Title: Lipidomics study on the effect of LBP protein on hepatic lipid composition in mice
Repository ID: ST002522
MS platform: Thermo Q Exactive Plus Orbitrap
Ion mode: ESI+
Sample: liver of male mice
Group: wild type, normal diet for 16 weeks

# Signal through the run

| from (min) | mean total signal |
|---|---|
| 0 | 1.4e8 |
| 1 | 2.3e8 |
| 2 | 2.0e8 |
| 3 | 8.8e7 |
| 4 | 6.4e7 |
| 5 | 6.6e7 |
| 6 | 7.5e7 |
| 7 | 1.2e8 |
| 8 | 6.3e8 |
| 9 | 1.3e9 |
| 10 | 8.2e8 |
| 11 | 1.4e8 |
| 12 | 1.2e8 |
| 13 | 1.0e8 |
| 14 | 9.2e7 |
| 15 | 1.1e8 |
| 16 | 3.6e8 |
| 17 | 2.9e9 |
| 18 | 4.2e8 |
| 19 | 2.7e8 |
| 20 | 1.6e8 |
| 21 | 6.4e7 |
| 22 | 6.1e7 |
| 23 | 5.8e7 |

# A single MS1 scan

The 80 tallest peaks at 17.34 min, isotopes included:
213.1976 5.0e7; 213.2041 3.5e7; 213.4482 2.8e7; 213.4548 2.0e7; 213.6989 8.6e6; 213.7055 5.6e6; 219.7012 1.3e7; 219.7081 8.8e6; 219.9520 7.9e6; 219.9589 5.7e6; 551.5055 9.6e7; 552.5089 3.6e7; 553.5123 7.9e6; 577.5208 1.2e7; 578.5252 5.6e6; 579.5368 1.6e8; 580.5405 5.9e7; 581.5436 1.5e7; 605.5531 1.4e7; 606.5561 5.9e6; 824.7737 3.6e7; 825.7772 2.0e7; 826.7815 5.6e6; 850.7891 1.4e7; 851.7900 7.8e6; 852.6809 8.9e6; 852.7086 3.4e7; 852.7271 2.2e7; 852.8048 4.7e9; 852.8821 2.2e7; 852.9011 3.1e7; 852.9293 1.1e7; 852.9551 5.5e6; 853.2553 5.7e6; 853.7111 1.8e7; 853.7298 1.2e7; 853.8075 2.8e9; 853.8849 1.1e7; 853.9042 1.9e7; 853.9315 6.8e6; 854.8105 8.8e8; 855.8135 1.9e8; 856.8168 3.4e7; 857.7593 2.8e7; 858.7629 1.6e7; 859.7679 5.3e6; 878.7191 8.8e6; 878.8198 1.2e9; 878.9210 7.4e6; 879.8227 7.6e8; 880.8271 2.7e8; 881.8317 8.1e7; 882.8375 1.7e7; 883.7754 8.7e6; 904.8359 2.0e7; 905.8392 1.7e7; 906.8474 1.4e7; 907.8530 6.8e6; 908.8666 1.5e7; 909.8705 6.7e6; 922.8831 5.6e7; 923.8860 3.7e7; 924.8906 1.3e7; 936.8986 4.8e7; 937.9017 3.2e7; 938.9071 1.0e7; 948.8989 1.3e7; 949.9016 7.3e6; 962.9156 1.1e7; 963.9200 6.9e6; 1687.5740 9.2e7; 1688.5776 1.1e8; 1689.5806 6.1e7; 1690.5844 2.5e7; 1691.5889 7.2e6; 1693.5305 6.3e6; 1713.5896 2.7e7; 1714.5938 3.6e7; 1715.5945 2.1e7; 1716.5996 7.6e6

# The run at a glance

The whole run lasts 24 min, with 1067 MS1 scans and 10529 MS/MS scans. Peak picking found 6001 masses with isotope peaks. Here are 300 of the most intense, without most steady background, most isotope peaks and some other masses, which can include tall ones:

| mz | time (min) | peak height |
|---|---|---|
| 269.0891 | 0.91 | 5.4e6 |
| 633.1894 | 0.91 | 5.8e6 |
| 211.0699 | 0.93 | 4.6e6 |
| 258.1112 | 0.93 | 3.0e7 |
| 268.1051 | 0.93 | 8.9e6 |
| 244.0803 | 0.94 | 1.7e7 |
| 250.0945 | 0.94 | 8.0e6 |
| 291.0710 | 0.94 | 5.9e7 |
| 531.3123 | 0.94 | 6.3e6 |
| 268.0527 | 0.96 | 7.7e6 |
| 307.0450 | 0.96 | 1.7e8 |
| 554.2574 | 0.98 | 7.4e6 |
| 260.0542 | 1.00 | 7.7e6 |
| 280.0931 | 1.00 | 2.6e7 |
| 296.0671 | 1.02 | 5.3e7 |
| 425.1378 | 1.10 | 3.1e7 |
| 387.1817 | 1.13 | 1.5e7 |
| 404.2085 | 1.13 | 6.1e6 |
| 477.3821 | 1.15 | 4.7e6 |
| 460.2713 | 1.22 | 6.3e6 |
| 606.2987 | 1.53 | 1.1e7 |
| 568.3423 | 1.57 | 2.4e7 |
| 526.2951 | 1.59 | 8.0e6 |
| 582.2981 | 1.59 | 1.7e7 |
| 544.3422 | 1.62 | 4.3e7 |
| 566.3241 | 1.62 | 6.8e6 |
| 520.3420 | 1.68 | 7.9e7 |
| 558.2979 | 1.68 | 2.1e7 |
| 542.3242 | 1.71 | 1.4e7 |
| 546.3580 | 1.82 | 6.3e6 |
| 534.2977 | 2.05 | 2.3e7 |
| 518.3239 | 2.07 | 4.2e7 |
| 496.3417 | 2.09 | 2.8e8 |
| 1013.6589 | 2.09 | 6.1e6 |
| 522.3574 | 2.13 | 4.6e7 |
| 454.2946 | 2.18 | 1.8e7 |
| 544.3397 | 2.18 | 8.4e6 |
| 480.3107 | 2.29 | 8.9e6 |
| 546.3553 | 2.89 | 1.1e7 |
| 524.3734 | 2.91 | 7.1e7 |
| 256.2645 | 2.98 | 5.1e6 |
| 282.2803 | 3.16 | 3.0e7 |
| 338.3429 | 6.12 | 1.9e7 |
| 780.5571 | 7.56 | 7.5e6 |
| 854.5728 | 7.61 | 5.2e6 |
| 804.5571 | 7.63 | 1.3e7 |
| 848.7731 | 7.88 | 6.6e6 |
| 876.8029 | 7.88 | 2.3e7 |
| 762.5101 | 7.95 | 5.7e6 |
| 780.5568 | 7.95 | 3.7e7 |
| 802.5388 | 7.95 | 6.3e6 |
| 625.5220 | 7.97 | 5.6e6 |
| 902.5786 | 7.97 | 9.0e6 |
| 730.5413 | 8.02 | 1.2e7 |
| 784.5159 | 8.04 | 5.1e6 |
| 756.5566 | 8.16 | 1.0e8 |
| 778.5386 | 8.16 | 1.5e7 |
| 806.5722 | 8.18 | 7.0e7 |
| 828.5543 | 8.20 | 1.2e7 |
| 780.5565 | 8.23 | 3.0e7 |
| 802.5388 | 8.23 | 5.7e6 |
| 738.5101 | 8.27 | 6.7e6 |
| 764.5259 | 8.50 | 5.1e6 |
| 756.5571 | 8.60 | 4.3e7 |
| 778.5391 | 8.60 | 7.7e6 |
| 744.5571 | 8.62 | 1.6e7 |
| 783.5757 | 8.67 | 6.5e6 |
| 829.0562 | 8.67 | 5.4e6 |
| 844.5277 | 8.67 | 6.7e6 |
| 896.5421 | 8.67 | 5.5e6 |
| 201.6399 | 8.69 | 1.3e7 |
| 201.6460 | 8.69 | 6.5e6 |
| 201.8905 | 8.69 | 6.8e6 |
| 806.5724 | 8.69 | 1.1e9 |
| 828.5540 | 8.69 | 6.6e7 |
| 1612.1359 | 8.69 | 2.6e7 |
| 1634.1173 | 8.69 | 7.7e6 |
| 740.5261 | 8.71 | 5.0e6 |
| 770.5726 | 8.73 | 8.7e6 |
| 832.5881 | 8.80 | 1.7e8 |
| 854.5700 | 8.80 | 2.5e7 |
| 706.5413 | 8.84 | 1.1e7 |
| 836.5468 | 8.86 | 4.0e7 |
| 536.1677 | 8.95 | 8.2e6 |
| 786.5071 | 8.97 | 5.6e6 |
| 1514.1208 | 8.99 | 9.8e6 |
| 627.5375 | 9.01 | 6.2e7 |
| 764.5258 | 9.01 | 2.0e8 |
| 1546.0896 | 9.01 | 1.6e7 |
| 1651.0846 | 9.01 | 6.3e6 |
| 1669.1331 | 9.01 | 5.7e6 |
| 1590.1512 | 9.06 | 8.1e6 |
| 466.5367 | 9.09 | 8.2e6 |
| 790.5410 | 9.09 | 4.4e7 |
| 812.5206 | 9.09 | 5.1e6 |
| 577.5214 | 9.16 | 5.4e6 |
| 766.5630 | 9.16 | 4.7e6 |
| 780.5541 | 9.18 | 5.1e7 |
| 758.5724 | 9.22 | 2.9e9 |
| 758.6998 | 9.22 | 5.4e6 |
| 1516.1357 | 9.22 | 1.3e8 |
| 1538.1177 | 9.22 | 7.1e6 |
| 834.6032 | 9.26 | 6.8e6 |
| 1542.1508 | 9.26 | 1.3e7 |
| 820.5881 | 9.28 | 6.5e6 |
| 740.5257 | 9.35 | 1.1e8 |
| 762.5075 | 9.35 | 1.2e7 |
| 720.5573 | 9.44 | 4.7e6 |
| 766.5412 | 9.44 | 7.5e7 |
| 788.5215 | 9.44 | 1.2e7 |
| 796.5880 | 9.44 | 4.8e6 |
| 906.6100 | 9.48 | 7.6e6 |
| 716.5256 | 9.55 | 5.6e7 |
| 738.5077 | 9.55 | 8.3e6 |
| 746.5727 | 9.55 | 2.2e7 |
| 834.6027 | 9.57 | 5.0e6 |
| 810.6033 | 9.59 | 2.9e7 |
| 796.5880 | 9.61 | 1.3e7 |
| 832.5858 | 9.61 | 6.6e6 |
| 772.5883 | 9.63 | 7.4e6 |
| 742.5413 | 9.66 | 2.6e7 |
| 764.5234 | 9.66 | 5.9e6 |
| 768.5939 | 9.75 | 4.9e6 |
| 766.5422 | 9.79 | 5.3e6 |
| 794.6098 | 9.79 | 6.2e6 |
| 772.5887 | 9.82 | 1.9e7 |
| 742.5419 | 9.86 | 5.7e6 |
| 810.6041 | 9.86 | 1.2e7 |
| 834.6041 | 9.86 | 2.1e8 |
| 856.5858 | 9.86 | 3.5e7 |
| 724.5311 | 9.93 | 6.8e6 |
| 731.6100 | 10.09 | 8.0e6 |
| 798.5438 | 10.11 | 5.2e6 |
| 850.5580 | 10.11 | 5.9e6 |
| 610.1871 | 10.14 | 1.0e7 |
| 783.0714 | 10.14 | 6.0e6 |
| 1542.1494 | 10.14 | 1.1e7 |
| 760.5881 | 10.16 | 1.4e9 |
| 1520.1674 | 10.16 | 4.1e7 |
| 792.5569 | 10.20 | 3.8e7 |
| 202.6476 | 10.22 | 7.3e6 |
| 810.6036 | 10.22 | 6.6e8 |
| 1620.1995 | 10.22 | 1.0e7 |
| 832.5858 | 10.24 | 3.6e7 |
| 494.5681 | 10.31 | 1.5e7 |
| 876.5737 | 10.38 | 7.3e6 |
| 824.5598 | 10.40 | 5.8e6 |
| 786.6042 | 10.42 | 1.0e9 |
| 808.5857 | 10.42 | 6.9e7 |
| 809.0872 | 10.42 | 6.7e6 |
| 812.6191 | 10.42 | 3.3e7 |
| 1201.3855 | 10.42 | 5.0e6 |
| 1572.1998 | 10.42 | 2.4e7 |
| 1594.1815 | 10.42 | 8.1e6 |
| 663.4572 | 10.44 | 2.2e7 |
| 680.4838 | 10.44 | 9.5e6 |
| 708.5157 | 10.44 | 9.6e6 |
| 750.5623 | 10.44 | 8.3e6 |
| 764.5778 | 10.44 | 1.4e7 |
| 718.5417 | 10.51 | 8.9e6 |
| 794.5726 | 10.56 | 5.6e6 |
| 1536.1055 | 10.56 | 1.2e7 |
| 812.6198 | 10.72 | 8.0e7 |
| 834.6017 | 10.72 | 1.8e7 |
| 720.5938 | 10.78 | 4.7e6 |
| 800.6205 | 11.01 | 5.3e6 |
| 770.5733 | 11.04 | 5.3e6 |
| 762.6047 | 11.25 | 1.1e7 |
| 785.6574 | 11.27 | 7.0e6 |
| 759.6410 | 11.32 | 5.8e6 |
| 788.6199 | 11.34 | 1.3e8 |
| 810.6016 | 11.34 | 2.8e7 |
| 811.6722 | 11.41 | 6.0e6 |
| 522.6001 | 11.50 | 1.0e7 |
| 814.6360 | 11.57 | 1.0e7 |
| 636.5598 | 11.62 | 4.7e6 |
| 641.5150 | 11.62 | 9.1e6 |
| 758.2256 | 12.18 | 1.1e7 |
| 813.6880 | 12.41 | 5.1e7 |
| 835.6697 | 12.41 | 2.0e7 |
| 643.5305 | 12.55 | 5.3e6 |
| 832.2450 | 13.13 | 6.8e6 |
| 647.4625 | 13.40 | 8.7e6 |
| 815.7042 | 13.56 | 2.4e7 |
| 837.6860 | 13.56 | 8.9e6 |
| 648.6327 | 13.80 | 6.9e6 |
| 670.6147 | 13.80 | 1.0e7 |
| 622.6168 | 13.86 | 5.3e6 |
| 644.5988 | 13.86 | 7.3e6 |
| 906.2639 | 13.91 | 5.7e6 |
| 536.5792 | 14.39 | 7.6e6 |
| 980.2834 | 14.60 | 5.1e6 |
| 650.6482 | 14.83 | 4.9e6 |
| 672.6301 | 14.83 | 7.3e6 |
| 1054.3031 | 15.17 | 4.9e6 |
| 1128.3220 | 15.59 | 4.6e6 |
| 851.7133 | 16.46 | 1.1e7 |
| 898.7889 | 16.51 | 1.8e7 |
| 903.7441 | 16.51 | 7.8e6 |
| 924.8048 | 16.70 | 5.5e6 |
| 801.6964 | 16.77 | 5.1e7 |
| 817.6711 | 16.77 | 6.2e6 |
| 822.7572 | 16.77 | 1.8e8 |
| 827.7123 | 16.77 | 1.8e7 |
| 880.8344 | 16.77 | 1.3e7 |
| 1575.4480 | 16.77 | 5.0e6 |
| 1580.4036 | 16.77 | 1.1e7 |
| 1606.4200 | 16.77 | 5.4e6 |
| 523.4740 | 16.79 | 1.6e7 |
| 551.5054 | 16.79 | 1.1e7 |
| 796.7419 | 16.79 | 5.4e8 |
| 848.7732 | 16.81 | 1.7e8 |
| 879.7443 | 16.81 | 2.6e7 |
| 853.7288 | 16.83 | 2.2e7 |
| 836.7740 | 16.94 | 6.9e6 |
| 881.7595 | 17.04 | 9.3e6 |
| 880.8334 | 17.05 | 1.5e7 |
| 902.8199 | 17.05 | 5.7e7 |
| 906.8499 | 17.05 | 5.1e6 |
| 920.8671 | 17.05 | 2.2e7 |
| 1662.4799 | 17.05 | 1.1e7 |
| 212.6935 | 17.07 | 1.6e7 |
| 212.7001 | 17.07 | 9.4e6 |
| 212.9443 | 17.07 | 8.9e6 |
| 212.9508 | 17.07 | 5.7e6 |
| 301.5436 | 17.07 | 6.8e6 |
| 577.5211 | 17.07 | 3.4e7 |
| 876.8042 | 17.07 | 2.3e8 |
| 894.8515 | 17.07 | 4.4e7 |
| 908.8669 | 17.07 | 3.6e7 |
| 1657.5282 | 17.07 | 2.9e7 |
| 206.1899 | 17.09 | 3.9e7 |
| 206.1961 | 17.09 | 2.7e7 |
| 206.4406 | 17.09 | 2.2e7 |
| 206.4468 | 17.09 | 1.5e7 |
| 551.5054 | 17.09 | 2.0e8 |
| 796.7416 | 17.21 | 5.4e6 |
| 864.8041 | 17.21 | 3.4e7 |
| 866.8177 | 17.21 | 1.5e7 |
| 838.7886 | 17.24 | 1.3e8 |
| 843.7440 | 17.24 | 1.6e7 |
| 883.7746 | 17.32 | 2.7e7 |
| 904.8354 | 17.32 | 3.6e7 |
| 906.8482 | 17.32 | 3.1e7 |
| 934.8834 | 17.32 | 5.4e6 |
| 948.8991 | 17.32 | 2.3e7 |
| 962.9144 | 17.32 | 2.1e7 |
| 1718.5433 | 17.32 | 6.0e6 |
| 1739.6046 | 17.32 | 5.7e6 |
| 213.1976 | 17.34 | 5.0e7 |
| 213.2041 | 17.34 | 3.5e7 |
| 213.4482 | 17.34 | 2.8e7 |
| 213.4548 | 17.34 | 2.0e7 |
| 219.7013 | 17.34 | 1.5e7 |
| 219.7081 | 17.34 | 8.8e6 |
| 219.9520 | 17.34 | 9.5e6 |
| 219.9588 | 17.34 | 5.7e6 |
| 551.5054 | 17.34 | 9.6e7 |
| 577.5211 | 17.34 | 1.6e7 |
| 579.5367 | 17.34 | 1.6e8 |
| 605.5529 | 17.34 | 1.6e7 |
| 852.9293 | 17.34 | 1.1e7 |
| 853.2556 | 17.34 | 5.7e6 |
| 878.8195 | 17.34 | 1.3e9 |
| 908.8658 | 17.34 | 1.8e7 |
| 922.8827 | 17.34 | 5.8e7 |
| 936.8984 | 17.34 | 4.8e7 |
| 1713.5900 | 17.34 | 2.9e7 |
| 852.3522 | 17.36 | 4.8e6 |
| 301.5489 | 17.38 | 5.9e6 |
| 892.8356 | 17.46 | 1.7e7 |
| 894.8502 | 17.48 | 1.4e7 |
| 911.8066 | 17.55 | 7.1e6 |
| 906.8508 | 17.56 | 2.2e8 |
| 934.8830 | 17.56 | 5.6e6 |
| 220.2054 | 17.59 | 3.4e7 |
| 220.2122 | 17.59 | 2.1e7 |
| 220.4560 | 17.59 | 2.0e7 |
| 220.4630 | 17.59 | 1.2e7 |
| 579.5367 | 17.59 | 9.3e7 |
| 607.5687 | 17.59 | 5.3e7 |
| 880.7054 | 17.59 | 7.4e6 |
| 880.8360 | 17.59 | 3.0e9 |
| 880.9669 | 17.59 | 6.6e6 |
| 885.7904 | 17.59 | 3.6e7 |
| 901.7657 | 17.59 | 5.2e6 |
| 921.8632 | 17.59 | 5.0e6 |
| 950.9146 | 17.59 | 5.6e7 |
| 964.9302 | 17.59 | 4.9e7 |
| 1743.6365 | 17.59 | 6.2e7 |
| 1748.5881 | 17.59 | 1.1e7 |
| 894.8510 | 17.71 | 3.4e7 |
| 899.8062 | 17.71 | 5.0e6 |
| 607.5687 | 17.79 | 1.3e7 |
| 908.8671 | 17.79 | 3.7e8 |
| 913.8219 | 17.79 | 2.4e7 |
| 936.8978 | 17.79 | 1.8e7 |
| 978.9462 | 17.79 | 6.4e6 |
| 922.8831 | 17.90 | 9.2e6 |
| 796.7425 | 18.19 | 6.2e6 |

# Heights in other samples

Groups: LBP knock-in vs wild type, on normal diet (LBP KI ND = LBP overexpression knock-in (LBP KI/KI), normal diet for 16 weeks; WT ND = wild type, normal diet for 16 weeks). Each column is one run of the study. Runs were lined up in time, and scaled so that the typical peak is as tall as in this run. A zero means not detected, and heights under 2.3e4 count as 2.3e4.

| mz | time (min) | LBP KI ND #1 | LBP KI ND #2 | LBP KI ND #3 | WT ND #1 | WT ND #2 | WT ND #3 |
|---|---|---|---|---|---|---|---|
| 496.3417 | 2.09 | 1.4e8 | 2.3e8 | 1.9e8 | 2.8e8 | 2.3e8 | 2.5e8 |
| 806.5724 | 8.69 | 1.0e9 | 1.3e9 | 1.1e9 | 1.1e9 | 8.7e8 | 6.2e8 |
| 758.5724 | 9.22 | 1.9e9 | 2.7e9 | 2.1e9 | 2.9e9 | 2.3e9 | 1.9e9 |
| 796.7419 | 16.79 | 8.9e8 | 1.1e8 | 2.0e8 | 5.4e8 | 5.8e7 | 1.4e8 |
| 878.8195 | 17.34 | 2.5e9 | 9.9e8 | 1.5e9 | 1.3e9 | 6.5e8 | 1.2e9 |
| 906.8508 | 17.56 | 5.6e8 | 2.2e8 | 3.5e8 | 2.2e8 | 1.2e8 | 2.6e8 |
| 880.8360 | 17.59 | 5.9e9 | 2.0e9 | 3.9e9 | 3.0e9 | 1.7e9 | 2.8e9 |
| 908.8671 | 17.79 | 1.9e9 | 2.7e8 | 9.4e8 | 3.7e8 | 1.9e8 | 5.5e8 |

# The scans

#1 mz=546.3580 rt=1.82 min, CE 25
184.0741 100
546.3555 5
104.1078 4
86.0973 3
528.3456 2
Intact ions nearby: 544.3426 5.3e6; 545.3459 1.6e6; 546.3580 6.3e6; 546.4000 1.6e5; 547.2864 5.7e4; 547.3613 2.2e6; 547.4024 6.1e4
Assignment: [M+H]+ of LPC 20:3, C28H52NO7P (rule-based lipid annotation).
Fragment ions:
- 546.3555 = precursor
- 184.0741 = C5H15NO4P+
- 104.1078 = C5H14NO+

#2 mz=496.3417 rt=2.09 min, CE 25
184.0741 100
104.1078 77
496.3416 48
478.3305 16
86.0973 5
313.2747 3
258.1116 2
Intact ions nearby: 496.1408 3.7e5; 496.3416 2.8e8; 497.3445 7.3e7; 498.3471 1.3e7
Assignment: Lipid: LPC 16:0 (C24H50NO7P, [M+H]+).
Fragment ions:
- 496.3416 = precursor
- 184.0741 = C5H15NO4P+
- 104.1078 = C5H14NO+
- 86.0973 = C5H12N+

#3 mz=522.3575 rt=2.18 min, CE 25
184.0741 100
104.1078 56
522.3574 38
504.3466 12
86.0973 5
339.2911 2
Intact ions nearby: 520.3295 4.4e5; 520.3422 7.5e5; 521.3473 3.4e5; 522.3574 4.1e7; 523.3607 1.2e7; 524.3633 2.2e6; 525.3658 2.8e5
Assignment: [M+H]+ of LPC 18:1, C26H52NO7P (rule-based lipid annotation).
Fragment ions:
- 522.3574 = precursor
- 184.0741 = C5H15NO4P+
- 104.1078 = C5H14NO+
- 86.0973 = C5H12N+

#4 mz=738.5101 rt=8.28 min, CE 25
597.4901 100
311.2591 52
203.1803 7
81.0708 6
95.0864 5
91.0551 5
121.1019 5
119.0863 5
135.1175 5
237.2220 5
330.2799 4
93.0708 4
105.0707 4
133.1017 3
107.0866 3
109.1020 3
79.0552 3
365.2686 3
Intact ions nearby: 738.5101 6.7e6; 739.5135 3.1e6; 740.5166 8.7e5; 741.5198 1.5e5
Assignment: Fragments are those of a phosphatidylethanolamine. Mass fits PE 36:5, C41H72NO8P, as [M+H]+.
Fragment ions:
- 203.1803 = C15H23+
- 135.1175 = C10H15+
- 121.1019 = C9H13+
- 119.0863 = C9H11+
- 95.0864 = C7H11+
- 91.0551 = C7H7+
- 81.0708 = C6H9+

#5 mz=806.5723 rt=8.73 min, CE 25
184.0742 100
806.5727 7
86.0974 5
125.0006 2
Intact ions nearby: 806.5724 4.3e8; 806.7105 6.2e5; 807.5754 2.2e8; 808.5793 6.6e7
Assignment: [M+H]+ of PC 38:6, C46H80NO8P.
Fragment ions:
- 806.5727 = precursor
- 184.0742 = C5H15NO4P+
- 86.0974 = C5H12N+

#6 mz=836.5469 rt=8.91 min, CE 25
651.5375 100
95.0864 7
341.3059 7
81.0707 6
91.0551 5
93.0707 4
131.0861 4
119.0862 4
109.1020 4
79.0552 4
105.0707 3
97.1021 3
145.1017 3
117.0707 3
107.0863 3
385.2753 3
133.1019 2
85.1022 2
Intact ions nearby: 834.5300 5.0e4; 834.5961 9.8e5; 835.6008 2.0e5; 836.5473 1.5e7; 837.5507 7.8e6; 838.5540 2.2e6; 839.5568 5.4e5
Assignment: PS 40:6, C46H78NO10P, [M+H]+; phosphatidylserine by its class-specific fragments.
Fragment ions:
- 131.0861 = C10H11+
- 95.0864 = C7H11+
- 93.0707 = C7H9+
- 91.0551 = C7H7+
- 81.0707 = C6H9+

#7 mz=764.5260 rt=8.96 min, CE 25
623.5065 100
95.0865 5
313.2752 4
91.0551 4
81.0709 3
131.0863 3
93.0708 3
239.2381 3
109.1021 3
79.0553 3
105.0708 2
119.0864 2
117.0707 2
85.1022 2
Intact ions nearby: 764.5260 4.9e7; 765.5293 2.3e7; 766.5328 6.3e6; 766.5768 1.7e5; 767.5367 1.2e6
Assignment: Fragments are those of a phosphatidylethanolamine. Mass fits PE 38:6, C43H74NO8P, as [M+H]+.
Fragment ions:
- 95.0865 = C7H11+

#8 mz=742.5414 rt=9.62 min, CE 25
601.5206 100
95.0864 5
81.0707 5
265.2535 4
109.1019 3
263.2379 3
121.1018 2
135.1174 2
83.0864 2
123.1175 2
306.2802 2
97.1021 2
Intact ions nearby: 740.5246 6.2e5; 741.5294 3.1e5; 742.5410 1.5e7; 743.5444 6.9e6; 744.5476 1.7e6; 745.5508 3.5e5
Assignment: Fragments are those of a phosphatidylethanolamine. Mass fits PE 36:3, C41H76NO8P, as [M+H]+.
Fragment ions:
- 95.0864 = C7H11+
- 81.0707 = C6H9+

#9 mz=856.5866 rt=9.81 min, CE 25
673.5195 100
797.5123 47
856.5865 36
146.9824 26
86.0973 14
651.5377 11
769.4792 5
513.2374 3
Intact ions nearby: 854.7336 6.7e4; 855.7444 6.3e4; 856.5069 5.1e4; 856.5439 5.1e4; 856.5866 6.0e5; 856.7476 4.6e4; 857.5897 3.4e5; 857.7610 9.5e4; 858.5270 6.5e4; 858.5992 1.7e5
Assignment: [M+Na]+ of PC 40:6, C48H84NO8P.
Fragment ions:
- 856.5865 = precursor
- 673.5195 = C36H75NaO7P+ (loss of C12H9NO)
- 146.9824 = C2H5NaO4P+
- 86.0973 = C5H12N+

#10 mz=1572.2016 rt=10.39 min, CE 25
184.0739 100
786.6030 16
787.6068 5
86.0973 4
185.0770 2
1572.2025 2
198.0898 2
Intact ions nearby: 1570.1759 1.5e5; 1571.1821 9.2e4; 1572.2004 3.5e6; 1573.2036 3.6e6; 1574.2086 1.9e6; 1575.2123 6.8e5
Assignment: [2M+H]+ of PC 36:2, C44H84NO8P. Another ion of the same compound would help confirm this.
Fragment ions:
- 1572.2025 = precursor
- 184.0739 = C5H15NO4P+
- 86.0973 = C5H12N+

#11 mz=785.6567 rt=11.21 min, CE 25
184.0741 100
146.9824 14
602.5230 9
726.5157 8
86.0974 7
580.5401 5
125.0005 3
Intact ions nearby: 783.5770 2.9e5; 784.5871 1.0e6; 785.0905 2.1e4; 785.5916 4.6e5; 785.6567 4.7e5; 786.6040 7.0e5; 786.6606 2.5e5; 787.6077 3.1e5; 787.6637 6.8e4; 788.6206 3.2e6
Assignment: [M+H]+ of SM 40:2;O2, C45H89N2O6P.
Fragment ions:
- 184.0741 = C5H15NO4P+
- 86.0974 = C5H12N+

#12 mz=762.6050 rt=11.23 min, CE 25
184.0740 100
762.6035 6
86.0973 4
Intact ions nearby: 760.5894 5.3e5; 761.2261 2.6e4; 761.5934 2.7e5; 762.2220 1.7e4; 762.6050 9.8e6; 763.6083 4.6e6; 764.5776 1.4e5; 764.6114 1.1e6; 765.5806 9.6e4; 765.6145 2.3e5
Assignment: [M+H]+ of PC 34:0, C42H84NO8P.
Fragment ions:
- 762.6035 = precursor
- 184.0740 = C5H15NO4P+

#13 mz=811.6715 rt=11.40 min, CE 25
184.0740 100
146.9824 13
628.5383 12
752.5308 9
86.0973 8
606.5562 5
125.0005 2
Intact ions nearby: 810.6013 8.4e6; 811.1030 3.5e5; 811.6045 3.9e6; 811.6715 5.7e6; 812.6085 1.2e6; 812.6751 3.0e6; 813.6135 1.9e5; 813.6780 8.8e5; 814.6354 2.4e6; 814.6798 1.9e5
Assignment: [M+H]+ of SM 42:3;O2, C47H91N2O6P.
Fragment ions:
- 184.0740 = C5H15NO4P+
- 86.0973 = C5H12N+

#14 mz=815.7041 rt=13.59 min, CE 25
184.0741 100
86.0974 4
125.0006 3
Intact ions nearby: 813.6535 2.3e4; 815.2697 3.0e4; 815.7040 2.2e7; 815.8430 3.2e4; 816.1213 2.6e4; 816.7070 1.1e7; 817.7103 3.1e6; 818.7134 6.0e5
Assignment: [M+H]+ of SM 42:1;O2, C47H95N2O6P.
Fragment ions:
- 184.0741 = C5H15NO4P+
- 86.0974 = C5H12N+

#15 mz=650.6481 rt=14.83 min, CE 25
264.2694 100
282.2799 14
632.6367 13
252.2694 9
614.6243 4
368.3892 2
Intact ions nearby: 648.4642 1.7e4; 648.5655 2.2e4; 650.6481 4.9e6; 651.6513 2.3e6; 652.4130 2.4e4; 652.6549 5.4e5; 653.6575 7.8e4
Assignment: ceramide; Cer 18:1;O2/24:0; C42H83NO3; [M+H]+. Double-bond positions are not determined.

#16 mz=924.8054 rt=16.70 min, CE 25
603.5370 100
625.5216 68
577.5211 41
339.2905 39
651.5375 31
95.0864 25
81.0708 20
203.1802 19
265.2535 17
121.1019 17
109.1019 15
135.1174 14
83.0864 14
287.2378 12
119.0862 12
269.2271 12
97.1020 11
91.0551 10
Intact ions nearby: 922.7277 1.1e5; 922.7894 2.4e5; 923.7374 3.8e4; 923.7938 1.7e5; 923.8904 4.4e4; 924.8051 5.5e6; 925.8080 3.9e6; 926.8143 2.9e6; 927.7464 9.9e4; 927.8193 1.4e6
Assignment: [M+NH4]+ of TG 56:6, C59H102O6 (rule-based lipid annotation).
Fragment ions:
- 203.1802 = C15H23+
- 135.1174 = C10H15+
- 121.1019 = C9H13+
- 119.0862 = C9H11+
- 109.1019 = C8H13+
- 97.1020 = C7H13+
- 95.0864 = C7H11+
- 91.0551 = C7H7+
- 83.0864 = C6H11+
- 81.0708 = C6H9+

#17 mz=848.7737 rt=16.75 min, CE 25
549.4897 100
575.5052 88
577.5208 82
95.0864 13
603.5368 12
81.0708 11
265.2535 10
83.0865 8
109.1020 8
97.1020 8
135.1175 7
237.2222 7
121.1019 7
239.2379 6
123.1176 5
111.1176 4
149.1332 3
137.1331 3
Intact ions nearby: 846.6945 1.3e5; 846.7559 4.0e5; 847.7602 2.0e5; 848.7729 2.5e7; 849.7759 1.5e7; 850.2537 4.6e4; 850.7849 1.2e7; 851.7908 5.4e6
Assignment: Level 3: TG 50:2 | C53H98O6 | [M+NH4]+. Sum composition; the individual chains are not resolved.
Fragment ions:
- 135.1175 = C10H15+
- 123.1176 = C9H15+
- 121.1019 = C9H13+
- 111.1176 = C8H15+
- 109.1020 = C8H13+
- 97.1020 = C7H13+
- 95.0864 = C7H11+
- 83.0865 = C6H11+
- 81.0708 = C6H9+

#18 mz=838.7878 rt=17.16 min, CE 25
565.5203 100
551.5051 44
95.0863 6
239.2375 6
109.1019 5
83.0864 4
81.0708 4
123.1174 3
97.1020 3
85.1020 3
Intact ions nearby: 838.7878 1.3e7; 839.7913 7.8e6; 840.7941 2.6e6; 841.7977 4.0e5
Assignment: Level 3: TG 49:0 | C52H100O6 | [M+NH4]+. Sum composition; the individual chains are not resolved.
Fragment ions:
- 109.1019 = C8H13+
- 95.0863 = C7H11+
- 83.0864 = C6H11+

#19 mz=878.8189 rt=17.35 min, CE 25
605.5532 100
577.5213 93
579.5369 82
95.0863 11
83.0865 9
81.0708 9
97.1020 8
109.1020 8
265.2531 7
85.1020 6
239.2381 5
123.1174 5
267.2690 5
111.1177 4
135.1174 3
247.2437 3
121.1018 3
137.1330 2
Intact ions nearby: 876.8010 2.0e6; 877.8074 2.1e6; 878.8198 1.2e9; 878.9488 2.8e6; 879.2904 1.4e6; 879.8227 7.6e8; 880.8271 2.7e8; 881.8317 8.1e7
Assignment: Level 3: TG 52:1 | C55H104O6 | [M+NH4]+.
Fragment ions:
- 605.5532 = C39H73O4+
- 239.2381 = C16H31O+
- 123.1174 = C9H15+
- 109.1020 = C8H13+
- 97.1020 = C7H13+
- 95.0863 = C7H11+
- 85.1020 = C6H13+
- 83.0865 = C6H11+
- 81.0708 = C6H9+

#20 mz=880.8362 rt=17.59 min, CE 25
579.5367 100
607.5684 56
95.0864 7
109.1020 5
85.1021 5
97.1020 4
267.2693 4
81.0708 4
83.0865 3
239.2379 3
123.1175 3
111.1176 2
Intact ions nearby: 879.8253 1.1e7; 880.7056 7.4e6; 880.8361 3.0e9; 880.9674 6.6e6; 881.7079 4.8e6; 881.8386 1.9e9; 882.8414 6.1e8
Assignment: Lipid: TG 52:0 (C55H106O6, [M+NH4]+).
Fragment ions:
- 109.1020 = C8H13+
- 97.1020 = C7H13+
- 95.0864 = C7H11+
- 85.1021 = C6H13+

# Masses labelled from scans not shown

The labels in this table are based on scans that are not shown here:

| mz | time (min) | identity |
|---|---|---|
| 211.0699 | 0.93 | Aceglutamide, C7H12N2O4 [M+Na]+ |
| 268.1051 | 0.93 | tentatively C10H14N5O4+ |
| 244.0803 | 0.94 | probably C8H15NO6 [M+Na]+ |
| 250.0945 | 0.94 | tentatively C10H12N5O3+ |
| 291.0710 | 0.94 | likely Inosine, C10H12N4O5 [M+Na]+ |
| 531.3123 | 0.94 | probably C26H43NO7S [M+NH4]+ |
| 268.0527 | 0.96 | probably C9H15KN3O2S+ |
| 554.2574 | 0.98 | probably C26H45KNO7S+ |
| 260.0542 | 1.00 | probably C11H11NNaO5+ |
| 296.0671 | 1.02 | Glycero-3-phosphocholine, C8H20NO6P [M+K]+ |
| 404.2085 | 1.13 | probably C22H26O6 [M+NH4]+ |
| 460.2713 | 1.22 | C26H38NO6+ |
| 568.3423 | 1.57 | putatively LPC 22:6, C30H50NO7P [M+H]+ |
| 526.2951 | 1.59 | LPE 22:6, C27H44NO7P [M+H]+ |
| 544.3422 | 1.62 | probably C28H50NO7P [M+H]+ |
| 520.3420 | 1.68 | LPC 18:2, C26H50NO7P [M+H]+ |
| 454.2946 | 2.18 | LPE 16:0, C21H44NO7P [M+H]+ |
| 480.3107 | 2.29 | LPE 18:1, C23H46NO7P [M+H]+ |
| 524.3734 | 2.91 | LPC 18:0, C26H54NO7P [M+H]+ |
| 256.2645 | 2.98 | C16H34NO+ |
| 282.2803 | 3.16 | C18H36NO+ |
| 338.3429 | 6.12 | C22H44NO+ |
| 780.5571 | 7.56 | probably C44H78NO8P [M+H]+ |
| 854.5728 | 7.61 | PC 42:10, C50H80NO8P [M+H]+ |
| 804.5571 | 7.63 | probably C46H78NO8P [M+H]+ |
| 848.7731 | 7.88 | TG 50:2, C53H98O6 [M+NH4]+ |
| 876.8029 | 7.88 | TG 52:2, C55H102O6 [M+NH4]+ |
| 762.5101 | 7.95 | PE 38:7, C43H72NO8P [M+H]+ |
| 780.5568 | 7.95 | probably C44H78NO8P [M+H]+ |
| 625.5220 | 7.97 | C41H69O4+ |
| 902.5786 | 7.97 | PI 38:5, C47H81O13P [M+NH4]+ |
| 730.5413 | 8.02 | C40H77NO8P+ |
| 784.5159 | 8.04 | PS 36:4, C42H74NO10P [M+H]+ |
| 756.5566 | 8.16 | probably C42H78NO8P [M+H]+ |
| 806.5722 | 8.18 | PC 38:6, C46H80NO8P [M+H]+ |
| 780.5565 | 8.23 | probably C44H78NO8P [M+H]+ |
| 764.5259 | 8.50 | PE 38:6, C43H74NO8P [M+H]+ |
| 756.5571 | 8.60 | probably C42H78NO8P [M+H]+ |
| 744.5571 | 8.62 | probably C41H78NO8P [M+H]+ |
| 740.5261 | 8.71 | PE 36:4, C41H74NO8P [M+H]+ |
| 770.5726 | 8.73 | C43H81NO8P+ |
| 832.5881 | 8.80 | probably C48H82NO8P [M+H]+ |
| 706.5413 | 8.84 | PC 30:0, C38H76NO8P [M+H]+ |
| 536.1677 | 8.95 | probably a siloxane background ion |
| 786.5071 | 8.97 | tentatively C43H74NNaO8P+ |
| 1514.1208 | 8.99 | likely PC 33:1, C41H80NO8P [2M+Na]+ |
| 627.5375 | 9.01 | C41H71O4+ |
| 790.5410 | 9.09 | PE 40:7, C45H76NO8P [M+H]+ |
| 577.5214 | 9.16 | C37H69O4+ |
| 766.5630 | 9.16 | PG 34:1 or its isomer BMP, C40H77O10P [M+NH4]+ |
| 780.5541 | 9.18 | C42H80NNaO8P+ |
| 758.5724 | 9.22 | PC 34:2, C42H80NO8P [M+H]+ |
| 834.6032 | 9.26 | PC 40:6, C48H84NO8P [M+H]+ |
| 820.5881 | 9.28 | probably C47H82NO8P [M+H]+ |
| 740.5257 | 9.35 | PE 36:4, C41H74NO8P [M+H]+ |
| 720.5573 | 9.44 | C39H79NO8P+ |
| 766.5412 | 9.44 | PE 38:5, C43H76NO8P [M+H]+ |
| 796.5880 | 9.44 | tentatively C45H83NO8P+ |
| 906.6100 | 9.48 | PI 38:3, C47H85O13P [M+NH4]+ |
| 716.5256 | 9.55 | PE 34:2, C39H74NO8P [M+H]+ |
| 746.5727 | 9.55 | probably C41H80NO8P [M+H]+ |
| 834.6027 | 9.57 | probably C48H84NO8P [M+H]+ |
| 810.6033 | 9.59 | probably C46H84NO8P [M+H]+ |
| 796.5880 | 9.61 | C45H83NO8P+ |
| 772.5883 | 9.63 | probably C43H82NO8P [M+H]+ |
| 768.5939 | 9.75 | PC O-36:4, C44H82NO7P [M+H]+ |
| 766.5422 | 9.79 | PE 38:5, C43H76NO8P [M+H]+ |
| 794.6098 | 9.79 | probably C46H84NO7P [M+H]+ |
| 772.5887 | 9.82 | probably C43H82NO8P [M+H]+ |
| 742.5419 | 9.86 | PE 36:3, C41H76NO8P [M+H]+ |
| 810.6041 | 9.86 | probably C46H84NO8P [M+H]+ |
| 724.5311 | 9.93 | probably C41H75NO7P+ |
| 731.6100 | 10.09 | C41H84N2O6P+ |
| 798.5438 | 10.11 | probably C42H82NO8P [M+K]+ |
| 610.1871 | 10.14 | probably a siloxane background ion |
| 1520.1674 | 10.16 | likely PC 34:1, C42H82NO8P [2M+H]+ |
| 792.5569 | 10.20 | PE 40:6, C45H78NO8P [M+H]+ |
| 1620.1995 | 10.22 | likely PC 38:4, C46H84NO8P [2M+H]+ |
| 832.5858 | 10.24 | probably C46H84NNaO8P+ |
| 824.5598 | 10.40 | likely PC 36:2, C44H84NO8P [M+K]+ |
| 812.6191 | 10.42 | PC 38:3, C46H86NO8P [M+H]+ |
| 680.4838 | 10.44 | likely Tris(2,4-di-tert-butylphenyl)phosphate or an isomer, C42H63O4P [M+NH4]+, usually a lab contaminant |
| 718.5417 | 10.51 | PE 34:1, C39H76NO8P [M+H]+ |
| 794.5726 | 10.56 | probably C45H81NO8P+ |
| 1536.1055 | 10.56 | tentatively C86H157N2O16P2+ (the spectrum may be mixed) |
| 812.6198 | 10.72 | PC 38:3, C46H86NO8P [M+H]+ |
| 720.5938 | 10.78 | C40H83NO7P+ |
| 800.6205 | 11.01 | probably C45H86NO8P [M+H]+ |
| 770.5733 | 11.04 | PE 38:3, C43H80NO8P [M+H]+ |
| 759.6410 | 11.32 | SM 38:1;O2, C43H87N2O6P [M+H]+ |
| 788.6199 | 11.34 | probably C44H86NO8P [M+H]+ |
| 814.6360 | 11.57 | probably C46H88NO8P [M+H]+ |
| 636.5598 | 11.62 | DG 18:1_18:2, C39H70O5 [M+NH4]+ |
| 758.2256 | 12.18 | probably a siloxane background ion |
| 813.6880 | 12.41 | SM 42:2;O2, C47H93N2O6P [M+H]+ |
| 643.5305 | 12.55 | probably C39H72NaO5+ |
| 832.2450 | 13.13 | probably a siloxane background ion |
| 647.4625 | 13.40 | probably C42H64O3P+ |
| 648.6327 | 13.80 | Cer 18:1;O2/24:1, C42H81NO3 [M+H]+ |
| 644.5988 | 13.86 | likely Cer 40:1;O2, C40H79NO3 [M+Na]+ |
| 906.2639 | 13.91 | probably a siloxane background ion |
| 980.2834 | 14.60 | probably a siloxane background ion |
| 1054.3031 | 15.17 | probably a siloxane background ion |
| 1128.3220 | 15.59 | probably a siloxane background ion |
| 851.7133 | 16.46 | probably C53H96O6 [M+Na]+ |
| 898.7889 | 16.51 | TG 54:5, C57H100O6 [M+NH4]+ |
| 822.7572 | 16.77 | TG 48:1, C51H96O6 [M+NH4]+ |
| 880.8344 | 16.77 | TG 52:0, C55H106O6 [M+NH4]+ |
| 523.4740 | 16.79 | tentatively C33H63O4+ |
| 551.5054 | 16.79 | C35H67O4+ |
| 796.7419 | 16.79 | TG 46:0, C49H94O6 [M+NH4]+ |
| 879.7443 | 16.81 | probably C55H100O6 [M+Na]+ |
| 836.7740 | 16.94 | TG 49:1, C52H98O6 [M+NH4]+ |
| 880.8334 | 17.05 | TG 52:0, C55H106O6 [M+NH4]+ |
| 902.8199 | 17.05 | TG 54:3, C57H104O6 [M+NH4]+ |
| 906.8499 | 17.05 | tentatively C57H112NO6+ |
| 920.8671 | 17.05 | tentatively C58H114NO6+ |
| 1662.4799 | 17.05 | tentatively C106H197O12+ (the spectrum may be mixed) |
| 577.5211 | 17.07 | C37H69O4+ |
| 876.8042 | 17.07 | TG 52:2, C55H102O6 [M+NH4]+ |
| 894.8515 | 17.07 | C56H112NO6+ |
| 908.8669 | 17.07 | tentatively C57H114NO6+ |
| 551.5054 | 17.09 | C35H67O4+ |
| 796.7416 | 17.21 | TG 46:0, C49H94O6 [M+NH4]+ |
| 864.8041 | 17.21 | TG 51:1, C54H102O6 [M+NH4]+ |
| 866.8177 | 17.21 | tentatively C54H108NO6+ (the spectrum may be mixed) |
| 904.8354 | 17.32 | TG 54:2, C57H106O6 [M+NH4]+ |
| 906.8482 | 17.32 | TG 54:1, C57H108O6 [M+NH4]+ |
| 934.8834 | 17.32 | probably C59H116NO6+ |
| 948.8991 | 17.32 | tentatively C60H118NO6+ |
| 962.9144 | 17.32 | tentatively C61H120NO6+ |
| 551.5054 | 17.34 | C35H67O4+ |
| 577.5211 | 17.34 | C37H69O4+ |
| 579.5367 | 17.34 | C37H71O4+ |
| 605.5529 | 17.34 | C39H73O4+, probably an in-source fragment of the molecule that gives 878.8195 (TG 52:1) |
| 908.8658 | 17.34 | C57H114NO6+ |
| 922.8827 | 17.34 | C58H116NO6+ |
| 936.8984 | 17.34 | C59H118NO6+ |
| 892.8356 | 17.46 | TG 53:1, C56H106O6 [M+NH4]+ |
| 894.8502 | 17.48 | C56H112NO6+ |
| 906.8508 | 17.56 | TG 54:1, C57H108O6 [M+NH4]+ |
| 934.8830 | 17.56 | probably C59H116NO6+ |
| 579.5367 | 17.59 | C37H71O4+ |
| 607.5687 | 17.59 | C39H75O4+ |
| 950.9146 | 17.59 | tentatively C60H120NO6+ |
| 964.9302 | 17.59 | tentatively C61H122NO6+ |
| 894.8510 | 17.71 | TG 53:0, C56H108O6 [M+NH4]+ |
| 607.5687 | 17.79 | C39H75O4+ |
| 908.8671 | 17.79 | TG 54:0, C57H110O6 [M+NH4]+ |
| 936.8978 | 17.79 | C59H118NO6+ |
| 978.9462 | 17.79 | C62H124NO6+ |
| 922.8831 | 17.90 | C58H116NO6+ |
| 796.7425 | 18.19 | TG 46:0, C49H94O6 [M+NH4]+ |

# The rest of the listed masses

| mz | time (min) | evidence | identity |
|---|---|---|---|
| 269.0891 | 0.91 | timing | probably [M+H]+ of the molecule that gives 291.0710 (likely Inosine) |
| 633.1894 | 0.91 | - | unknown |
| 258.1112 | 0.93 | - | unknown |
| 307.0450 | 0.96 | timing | probably [M+K]+ of the molecule that gives 291.0710 (likely Inosine) |
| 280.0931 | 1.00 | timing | probably [M+Na]+ of the molecule that gives 296.0671 (Glycero-3-phosphocholine) |
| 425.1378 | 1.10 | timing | probably [M+K]+ of the molecule that gives 404.2085 (C22H26O6) |
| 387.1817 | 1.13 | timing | probably [M+H]+ of the molecule that gives 404.2085 (C22H26O6) |
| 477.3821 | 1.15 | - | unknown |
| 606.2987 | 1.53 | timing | probably [M+K]+ of the molecule that gives 568.3423 (putatively LPC 22:6) |
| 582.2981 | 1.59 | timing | probably [M+K]+ of the molecule that gives 544.3422 (C28H50NO7P) |
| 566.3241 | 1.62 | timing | probably [M+Na]+ of the molecule that gives 544.3422 (C28H50NO7P) |
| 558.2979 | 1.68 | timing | probably [M+K]+ of the molecule that gives 520.3420 (LPC 18:2) |
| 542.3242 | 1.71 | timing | probably [M+Na]+ of the molecule that gives 520.3420 (LPC 18:2) |
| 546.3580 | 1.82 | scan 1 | LPC 20:3, C28H52NO7P [M+H]+ |
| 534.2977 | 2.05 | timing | probably [M+K]+ of the molecule that gives 496.3417 (LPC 16:0) |
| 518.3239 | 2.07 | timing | probably [M+Na]+ of the molecule that gives 496.3417 (LPC 16:0) |
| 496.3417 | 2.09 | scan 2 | LPC 16:0, C24H50NO7P [M+H]+ |
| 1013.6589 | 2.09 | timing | probably [2M+Na]+ of the molecule that gives 496.3417 (LPC 16:0) |
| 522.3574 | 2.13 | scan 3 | LPC 18:1, C26H52NO7P [M+H]+ |
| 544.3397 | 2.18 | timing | probably [M+Na]+ of the molecule that gives 522.3574 (LPC 18:1) |
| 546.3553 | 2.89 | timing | probably [M+Na]+ of the molecule that gives 524.3734 (LPC 18:0) |
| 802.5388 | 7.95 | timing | probably [M+Na]+ of the molecule that gives 780.5568 (C44H78NO8P) |
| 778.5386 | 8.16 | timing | probably [M+Na]+ of the molecule that gives 756.5566 (C42H78NO8P) |
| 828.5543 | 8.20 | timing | probably [M+Na]+ of the molecule that gives 806.5722 (PC 38:6) |
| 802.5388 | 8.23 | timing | probably [M+Na]+ of the molecule that gives 780.5565 (C44H78NO8P) |
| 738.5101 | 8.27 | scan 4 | PE 36:5, C41H72NO8P [M+H]+ |
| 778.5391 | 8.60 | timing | probably [M+Na]+ of the molecule that gives 756.5571 (C42H78NO8P) |
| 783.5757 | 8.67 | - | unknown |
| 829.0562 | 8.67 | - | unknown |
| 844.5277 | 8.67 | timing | probably [M+K]+ of the molecule that gives 806.5724 (PC 38:6) |
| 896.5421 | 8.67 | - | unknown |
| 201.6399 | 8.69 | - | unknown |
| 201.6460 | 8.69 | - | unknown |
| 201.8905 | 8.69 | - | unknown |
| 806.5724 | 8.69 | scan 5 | PC 38:6, C46H80NO8P [M+H]+ |
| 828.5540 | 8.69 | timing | probably [M+Na]+ of the molecule that gives 806.5724 (PC 38:6) |
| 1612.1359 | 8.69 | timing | probably [2M+H]+ of the molecule that gives 806.5724 (PC 38:6) |
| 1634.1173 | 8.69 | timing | probably [2M+Na]+ of the molecule that gives 806.5724 (PC 38:6) |
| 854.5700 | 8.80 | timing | probably [M+Na]+ of the molecule that gives 832.5881 (C48H82NO8P) |
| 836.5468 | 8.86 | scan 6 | PS 40:6, C46H78NO10P [M+H]+ |
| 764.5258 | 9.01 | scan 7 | PE 38:6, C43H74NO8P [M+H]+ |
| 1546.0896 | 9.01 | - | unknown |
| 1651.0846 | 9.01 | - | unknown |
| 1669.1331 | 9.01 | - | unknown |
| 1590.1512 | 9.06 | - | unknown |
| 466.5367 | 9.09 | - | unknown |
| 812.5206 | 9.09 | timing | probably [M+Na]+ of the molecule that gives 790.5410 (PE 40:7) |
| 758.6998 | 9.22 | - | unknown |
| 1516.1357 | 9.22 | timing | probably [2M+H]+ of the molecule that gives 758.5724 (PC 34:2) |
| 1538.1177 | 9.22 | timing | probably [2M+Na]+ of the molecule that gives 758.5724 (PC 34:2) |
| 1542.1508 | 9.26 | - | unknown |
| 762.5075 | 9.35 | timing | probably [M+Na]+ of the molecule that gives 740.5257 (PE 36:4) |
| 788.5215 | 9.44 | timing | probably [M+Na]+ of the molecule that gives 766.5412 (PE 38:5) |
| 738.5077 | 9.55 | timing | probably [M+Na]+ of the molecule that gives 716.5256 (PE 34:2) |
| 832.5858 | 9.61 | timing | probably [M+Na]+ of the molecule that gives 810.6033 (C46H84NO8P) |
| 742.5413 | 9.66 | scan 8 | PE 36:3, C41H76NO8P [M+H]+ |
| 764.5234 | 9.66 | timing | probably [M+Na]+ of the molecule that gives 742.5413 (PE 36:3) |
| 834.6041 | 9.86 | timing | probably [M+H]+ of the molecule that gives 856.5858 (PC 40:6) |
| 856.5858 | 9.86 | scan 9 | PC 40:6, C48H84NO8P [M+Na]+ |
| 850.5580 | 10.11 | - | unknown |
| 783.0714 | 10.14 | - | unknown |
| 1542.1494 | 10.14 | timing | probably [2M+Na]+ of the molecule that gives 1520.1674 (likely PC 34:1) |
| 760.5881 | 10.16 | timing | probably [M+H]+ of the molecule that gives 1520.1674 (likely PC 34:1) |
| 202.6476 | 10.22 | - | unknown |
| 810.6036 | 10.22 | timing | probably [M+H]+ of the molecule that gives 1620.1995 (likely PC 38:4) |
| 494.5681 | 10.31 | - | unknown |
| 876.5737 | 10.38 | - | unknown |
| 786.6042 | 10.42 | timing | probably [M+H]+ of the molecule that gives 824.5598 (likely PC 36:2) |
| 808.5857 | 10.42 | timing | probably [M+Na]+ of the molecule that gives 824.5598 (likely PC 36:2) |
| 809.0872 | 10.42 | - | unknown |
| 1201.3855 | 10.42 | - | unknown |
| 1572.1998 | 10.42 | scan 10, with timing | probably [2M+H]+ of the molecule that gives 824.5598 (likely PC 36:2) |
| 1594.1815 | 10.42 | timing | probably [2M+Na]+ of the molecule that gives 824.5598 (likely PC 36:2) |
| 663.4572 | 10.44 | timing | probably [M+H]+ of the molecule that gives 680.4838 (likely Tris(2,4-di-tert-butylphenyl)phosphate or an isomer), usually a lab contaminant |
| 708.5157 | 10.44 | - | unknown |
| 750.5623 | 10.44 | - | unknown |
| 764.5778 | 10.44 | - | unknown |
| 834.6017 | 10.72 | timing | probably [M+Na]+ of the molecule that gives 812.6198 (PC 38:3) |
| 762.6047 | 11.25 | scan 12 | PC 34:0, C42H84NO8P [M+H]+ |
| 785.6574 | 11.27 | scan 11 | SM 40:2;O2, C45H89N2O6P [M+H]+ |
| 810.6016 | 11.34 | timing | probably [M+Na]+ of the molecule that gives 788.6199 (C44H86NO8P) |
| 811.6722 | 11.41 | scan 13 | SM 42:3;O2, C47H91N2O6P [M+H]+ |
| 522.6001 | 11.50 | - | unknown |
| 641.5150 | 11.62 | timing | probably [M+Na]+ of the molecule that gives 636.5598 (DG 18:1_18:2) |
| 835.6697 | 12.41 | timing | probably [M+Na]+ of the molecule that gives 813.6880 (SM 42:2;O2) |
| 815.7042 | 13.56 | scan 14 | SM 42:1;O2, C47H95N2O6P [M+H]+ |
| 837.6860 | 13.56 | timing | probably [M+Na]+ of the molecule that gives 815.7042 (SM 42:1;O2) |
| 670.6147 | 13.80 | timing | probably [M+Na]+ of the molecule that gives 648.6327 (Cer 18:1;O2/24:1) |
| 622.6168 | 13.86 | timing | probably [M+H]+ of the molecule that gives 644.5988 (likely Cer 40:1;O2) |
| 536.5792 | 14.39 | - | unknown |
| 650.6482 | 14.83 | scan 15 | Cer 18:1;O2/24:0, C42H83NO3 [M+H]+ |
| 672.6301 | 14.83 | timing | probably [M+Na]+ of the molecule that gives 650.6482 (Cer 18:1;O2/24:0) |
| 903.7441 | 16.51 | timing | probably [M+Na]+ of the molecule that gives 898.7889 (TG 54:5) |
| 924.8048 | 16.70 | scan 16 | TG 56:6, C59H102O6 [M+NH4]+ |
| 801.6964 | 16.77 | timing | probably [M+Na]+ of the molecule that gives 796.7419 (TG 46:0) |
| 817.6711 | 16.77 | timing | probably [M+K]+ of the molecule that gives 796.7419 (TG 46:0) |
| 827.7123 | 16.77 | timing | probably [M+Na]+ of the molecule that gives 822.7572 (TG 48:1) |
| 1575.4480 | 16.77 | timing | probably [2M+NH4]+ of the molecule that gives 796.7419 (TG 46:0) |
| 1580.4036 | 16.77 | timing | probably [2M+Na]+ of the molecule that gives 796.7419 (TG 46:0) |
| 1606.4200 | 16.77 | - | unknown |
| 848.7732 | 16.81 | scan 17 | TG 50:2, C53H98O6 [M+NH4]+ |
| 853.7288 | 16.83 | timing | probably [M+Na]+ of the molecule that gives 848.7732 (TG 50:2) |
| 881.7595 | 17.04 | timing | probably [M+Na]+ of the molecule that gives 876.8042 (TG 52:2) |
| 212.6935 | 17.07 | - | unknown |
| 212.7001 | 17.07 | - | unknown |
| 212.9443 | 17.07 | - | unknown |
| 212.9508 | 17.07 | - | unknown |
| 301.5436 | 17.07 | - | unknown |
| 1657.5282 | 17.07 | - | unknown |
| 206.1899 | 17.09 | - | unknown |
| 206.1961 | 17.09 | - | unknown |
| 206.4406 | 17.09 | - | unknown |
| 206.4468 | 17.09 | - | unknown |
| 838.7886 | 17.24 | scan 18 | TG 49:0, C52H100O6 [M+NH4]+ |
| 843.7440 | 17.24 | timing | probably [M+Na]+ of the molecule that gives 838.7886 (TG 49:0) |
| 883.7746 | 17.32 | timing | probably [M+Na]+ of the molecule that gives 878.8195 (TG 52:1) |
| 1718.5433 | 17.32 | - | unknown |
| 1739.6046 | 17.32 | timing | probably [2M+NH4]+ of the molecule that gives 878.8195 (TG 52:1) |
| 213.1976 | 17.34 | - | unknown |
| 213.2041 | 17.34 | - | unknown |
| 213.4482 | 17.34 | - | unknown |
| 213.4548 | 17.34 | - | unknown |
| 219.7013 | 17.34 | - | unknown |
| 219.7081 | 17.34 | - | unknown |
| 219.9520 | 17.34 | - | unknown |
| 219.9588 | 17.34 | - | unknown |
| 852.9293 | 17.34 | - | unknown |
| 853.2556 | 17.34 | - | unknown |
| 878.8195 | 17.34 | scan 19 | TG 52:1, C55H104O6 [M+NH4]+ |
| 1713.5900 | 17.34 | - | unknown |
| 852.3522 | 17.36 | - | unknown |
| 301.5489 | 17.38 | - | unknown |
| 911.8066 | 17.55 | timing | probably [M+Na]+ of the molecule that gives 906.8508 (TG 54:1) |
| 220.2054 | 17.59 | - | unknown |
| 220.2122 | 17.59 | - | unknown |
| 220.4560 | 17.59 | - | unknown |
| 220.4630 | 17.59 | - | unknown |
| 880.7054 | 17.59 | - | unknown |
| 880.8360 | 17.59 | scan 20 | TG 52:0, C55H106O6 [M+NH4]+ |
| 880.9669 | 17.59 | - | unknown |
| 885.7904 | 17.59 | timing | probably [M+Na]+ of the molecule that gives 880.8360 (TG 52:0) |
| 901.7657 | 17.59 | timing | probably [M+K]+ of the molecule that gives 880.8360 (TG 52:0) |
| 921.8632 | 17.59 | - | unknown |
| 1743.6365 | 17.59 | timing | probably [2M+NH4]+ of the molecule that gives 880.8360 (TG 52:0) |
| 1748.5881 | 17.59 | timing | probably [2M+Na]+ of the molecule that gives 880.8360 (TG 52:0) |
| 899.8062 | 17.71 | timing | probably [M+Na]+ of the molecule that gives 894.8510 (TG 53:0) |
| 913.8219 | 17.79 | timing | probably [M+Na]+ of the molecule that gives 908.8671 (TG 54:0) |

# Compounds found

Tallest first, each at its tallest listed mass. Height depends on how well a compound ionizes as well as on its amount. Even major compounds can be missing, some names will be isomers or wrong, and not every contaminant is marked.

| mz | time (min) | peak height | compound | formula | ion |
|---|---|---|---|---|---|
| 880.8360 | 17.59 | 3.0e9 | TG 52:0 | C55H106O6 | [M+NH4]+ |
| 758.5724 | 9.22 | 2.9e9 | PC 34:2 | C42H80NO8P | [M+H]+ |
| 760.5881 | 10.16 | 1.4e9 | likely PC 34:1 | C42H82NO8P | probably [M+H]+ |
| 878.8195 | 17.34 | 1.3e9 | TG 52:1 | C55H104O6 | [M+NH4]+ |
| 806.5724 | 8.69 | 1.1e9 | PC 38:6 | C46H80NO8P | [M+H]+ |
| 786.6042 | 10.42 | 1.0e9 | likely PC 36:2 | C44H84NO8P | probably [M+H]+ |
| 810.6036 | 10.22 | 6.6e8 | likely PC 38:4 | C46H84NO8P | probably [M+H]+ |
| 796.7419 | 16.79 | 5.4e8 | TG 46:0 | C49H94O6 | [M+NH4]+ |
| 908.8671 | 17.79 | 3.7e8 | TG 54:0 | C57H110O6 | [M+NH4]+ |
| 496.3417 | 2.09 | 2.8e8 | LPC 16:0 | C24H50NO7P | [M+H]+ |
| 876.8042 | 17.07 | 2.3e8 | TG 52:2 | C55H102O6 | [M+NH4]+ |
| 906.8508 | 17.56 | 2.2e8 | TG 54:1 | C57H108O6 | [M+NH4]+ |
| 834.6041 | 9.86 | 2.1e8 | PC 40:6 | C48H84NO8P | probably [M+H]+ |
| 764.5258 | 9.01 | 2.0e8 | PE 38:6 | C43H74NO8P | [M+H]+ |
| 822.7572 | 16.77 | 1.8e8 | TG 48:1 | C51H96O6 | [M+NH4]+ |
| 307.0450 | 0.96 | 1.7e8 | likely Inosine | C10H12N4O5 | probably [M+K]+ |
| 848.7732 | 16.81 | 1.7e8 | TG 50:2 | C53H98O6 | [M+NH4]+ |
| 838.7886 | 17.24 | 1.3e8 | TG 49:0 | C52H100O6 | [M+NH4]+ |
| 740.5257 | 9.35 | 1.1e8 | PE 36:4 | C41H74NO8P | [M+H]+ |
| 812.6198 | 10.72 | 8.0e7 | PC 38:3 | C46H86NO8P | [M+H]+ |
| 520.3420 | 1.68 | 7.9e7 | LPC 18:2 | C26H50NO7P | [M+H]+ |
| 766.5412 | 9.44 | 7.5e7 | PE 38:5 | C43H76NO8P | [M+H]+ |
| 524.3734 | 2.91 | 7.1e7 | LPC 18:0 | C26H54NO7P | [M+H]+ |
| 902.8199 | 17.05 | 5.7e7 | TG 54:3 | C57H104O6 | [M+NH4]+ |
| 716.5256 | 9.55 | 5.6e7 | PE 34:2 | C39H74NO8P | [M+H]+ |
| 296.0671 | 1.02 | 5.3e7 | Glycero-3-phosphocholine | C8H20NO6P | [M+K]+ |
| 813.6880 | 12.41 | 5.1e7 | SM 42:2;O2 | C47H93N2O6P | [M+H]+ |
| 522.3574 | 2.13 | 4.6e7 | LPC 18:1 | C26H52NO7P | [M+H]+ |
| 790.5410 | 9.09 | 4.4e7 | PE 40:7 | C45H76NO8P | [M+H]+ |
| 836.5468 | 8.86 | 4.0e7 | PS 40:6 | C46H78NO10P | [M+H]+ |
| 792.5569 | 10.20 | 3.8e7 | PE 40:6 | C45H78NO8P | [M+H]+ |
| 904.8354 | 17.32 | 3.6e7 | TG 54:2 | C57H106O6 | [M+NH4]+ |
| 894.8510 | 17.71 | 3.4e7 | TG 53:0 | C56H108O6 | [M+NH4]+ |
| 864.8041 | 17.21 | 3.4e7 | TG 51:1 | C54H102O6 | [M+NH4]+ |
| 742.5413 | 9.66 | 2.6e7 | PE 36:3 | C41H76NO8P | [M+H]+ |
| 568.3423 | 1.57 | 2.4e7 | putatively LPC 22:6 | C30H50NO7P | [M+H]+ |
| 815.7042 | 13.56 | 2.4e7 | SM 42:1;O2 | C47H95N2O6P | [M+H]+ |
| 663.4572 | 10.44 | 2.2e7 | likely Tris(2,4-di-tert-butylphenyl)phosphate or an isomer, usually a lab contaminant | C42H63O4P | probably [M+H]+ |
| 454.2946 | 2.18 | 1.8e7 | LPE 16:0 | C21H44NO7P | [M+H]+ |
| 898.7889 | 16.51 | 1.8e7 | TG 54:5 | C57H100O6 | [M+NH4]+ |
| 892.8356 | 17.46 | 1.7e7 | TG 53:1 | C56H106O6 | [M+NH4]+ |
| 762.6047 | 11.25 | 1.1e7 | PC 34:0 | C42H84NO8P | [M+H]+ |
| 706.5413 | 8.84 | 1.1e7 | PC 30:0 | C38H76NO8P | [M+H]+ |
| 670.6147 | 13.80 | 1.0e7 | Cer 18:1;O2/24:1 | C42H81NO3 | probably [M+Na]+ |
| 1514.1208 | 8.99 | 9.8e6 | likely PC 33:1 | C41H80NO8P | [2M+Na]+ |
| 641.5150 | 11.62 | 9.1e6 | DG 18:1_18:2 | C39H70O5 | probably [M+Na]+ |
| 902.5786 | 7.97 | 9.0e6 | PI 38:5 | C47H81O13P | [M+NH4]+ |
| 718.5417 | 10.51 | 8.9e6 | PE 34:1 | C39H76NO8P | [M+H]+ |
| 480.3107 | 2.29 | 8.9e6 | LPE 18:1 | C23H46NO7P | [M+H]+ |
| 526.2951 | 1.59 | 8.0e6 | LPE 22:6 | C27H44NO7P | [M+H]+ |
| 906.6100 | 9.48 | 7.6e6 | PI 38:3 | C47H85O13P | [M+NH4]+ |
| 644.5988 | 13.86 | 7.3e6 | likely Cer 40:1;O2 | C40H79NO3 | [M+Na]+ |
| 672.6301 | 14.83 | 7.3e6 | Cer 18:1;O2/24:0 | C42H83NO3 | probably [M+Na]+ |
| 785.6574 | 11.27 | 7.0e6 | SM 40:2;O2 | C45H89N2O6P | [M+H]+ |
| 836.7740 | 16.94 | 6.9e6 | TG 49:1 | C52H98O6 | [M+NH4]+ |
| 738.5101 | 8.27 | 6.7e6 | PE 36:5 | C41H72NO8P | [M+H]+ |
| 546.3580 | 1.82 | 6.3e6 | LPC 20:3 | C28H52NO7P | [M+H]+ |
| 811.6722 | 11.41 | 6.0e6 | SM 42:3;O2 | C47H91N2O6P | [M+H]+ |
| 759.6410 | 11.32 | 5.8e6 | SM 38:1;O2 | C43H87N2O6P | [M+H]+ |
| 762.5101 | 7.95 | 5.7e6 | PE 38:7 | C43H72NO8P | [M+H]+ |
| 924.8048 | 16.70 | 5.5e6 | TG 56:6 | C59H102O6 | [M+NH4]+ |
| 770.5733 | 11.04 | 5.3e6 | PE 38:3 | C43H80NO8P | [M+H]+ |
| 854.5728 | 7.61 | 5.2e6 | PC 42:10 | C50H80NO8P | [M+H]+ |
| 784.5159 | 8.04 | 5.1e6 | PS 36:4 | C42H74NO10P | [M+H]+ |
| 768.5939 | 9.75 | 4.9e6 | PC O-36:4 | C44H82NO7P | [M+H]+ |
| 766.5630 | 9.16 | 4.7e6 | PG 34:1 or its isomer BMP | C40H77O10P | [M+NH4]+ |

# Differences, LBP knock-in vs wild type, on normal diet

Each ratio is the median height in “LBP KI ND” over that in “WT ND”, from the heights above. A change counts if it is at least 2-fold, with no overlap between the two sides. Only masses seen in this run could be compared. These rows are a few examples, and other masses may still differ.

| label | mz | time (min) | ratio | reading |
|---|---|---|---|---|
| TG 54:0, C57H110O6 [M+NH4]+ | 908.8671 | 17.79 | 2.5 | no clear difference |
| TG 54:1, C57H108O6 [M+NH4]+ | 906.8508 | 17.56 | 1.6 | no clear difference |
| TG 46:0, C49H94O6 [M+NH4]+ | 796.7419 | 16.79 | 1.4 | no clear difference |
| TG 52:0, C55H106O6 [M+NH4]+ | 880.8360 | 17.59 | 1.4 | no clear difference |
| PC 38:6, C46H80NO8P [M+H]+ | 806.5724 | 8.69 | 1.3 | no clear difference |
| TG 52:1, C55H104O6 [M+NH4]+ | 878.8195 | 17.34 | 1.2 | no clear difference |
| PC 34:2, C42H80NO8P [M+H]+ | 758.5724 | 9.22 | 0.91 | no clear difference |
| LPC 16:0, C24H50NO7P [M+H]+ | 496.3417 | 2.09 | 0.76 | no clear difference |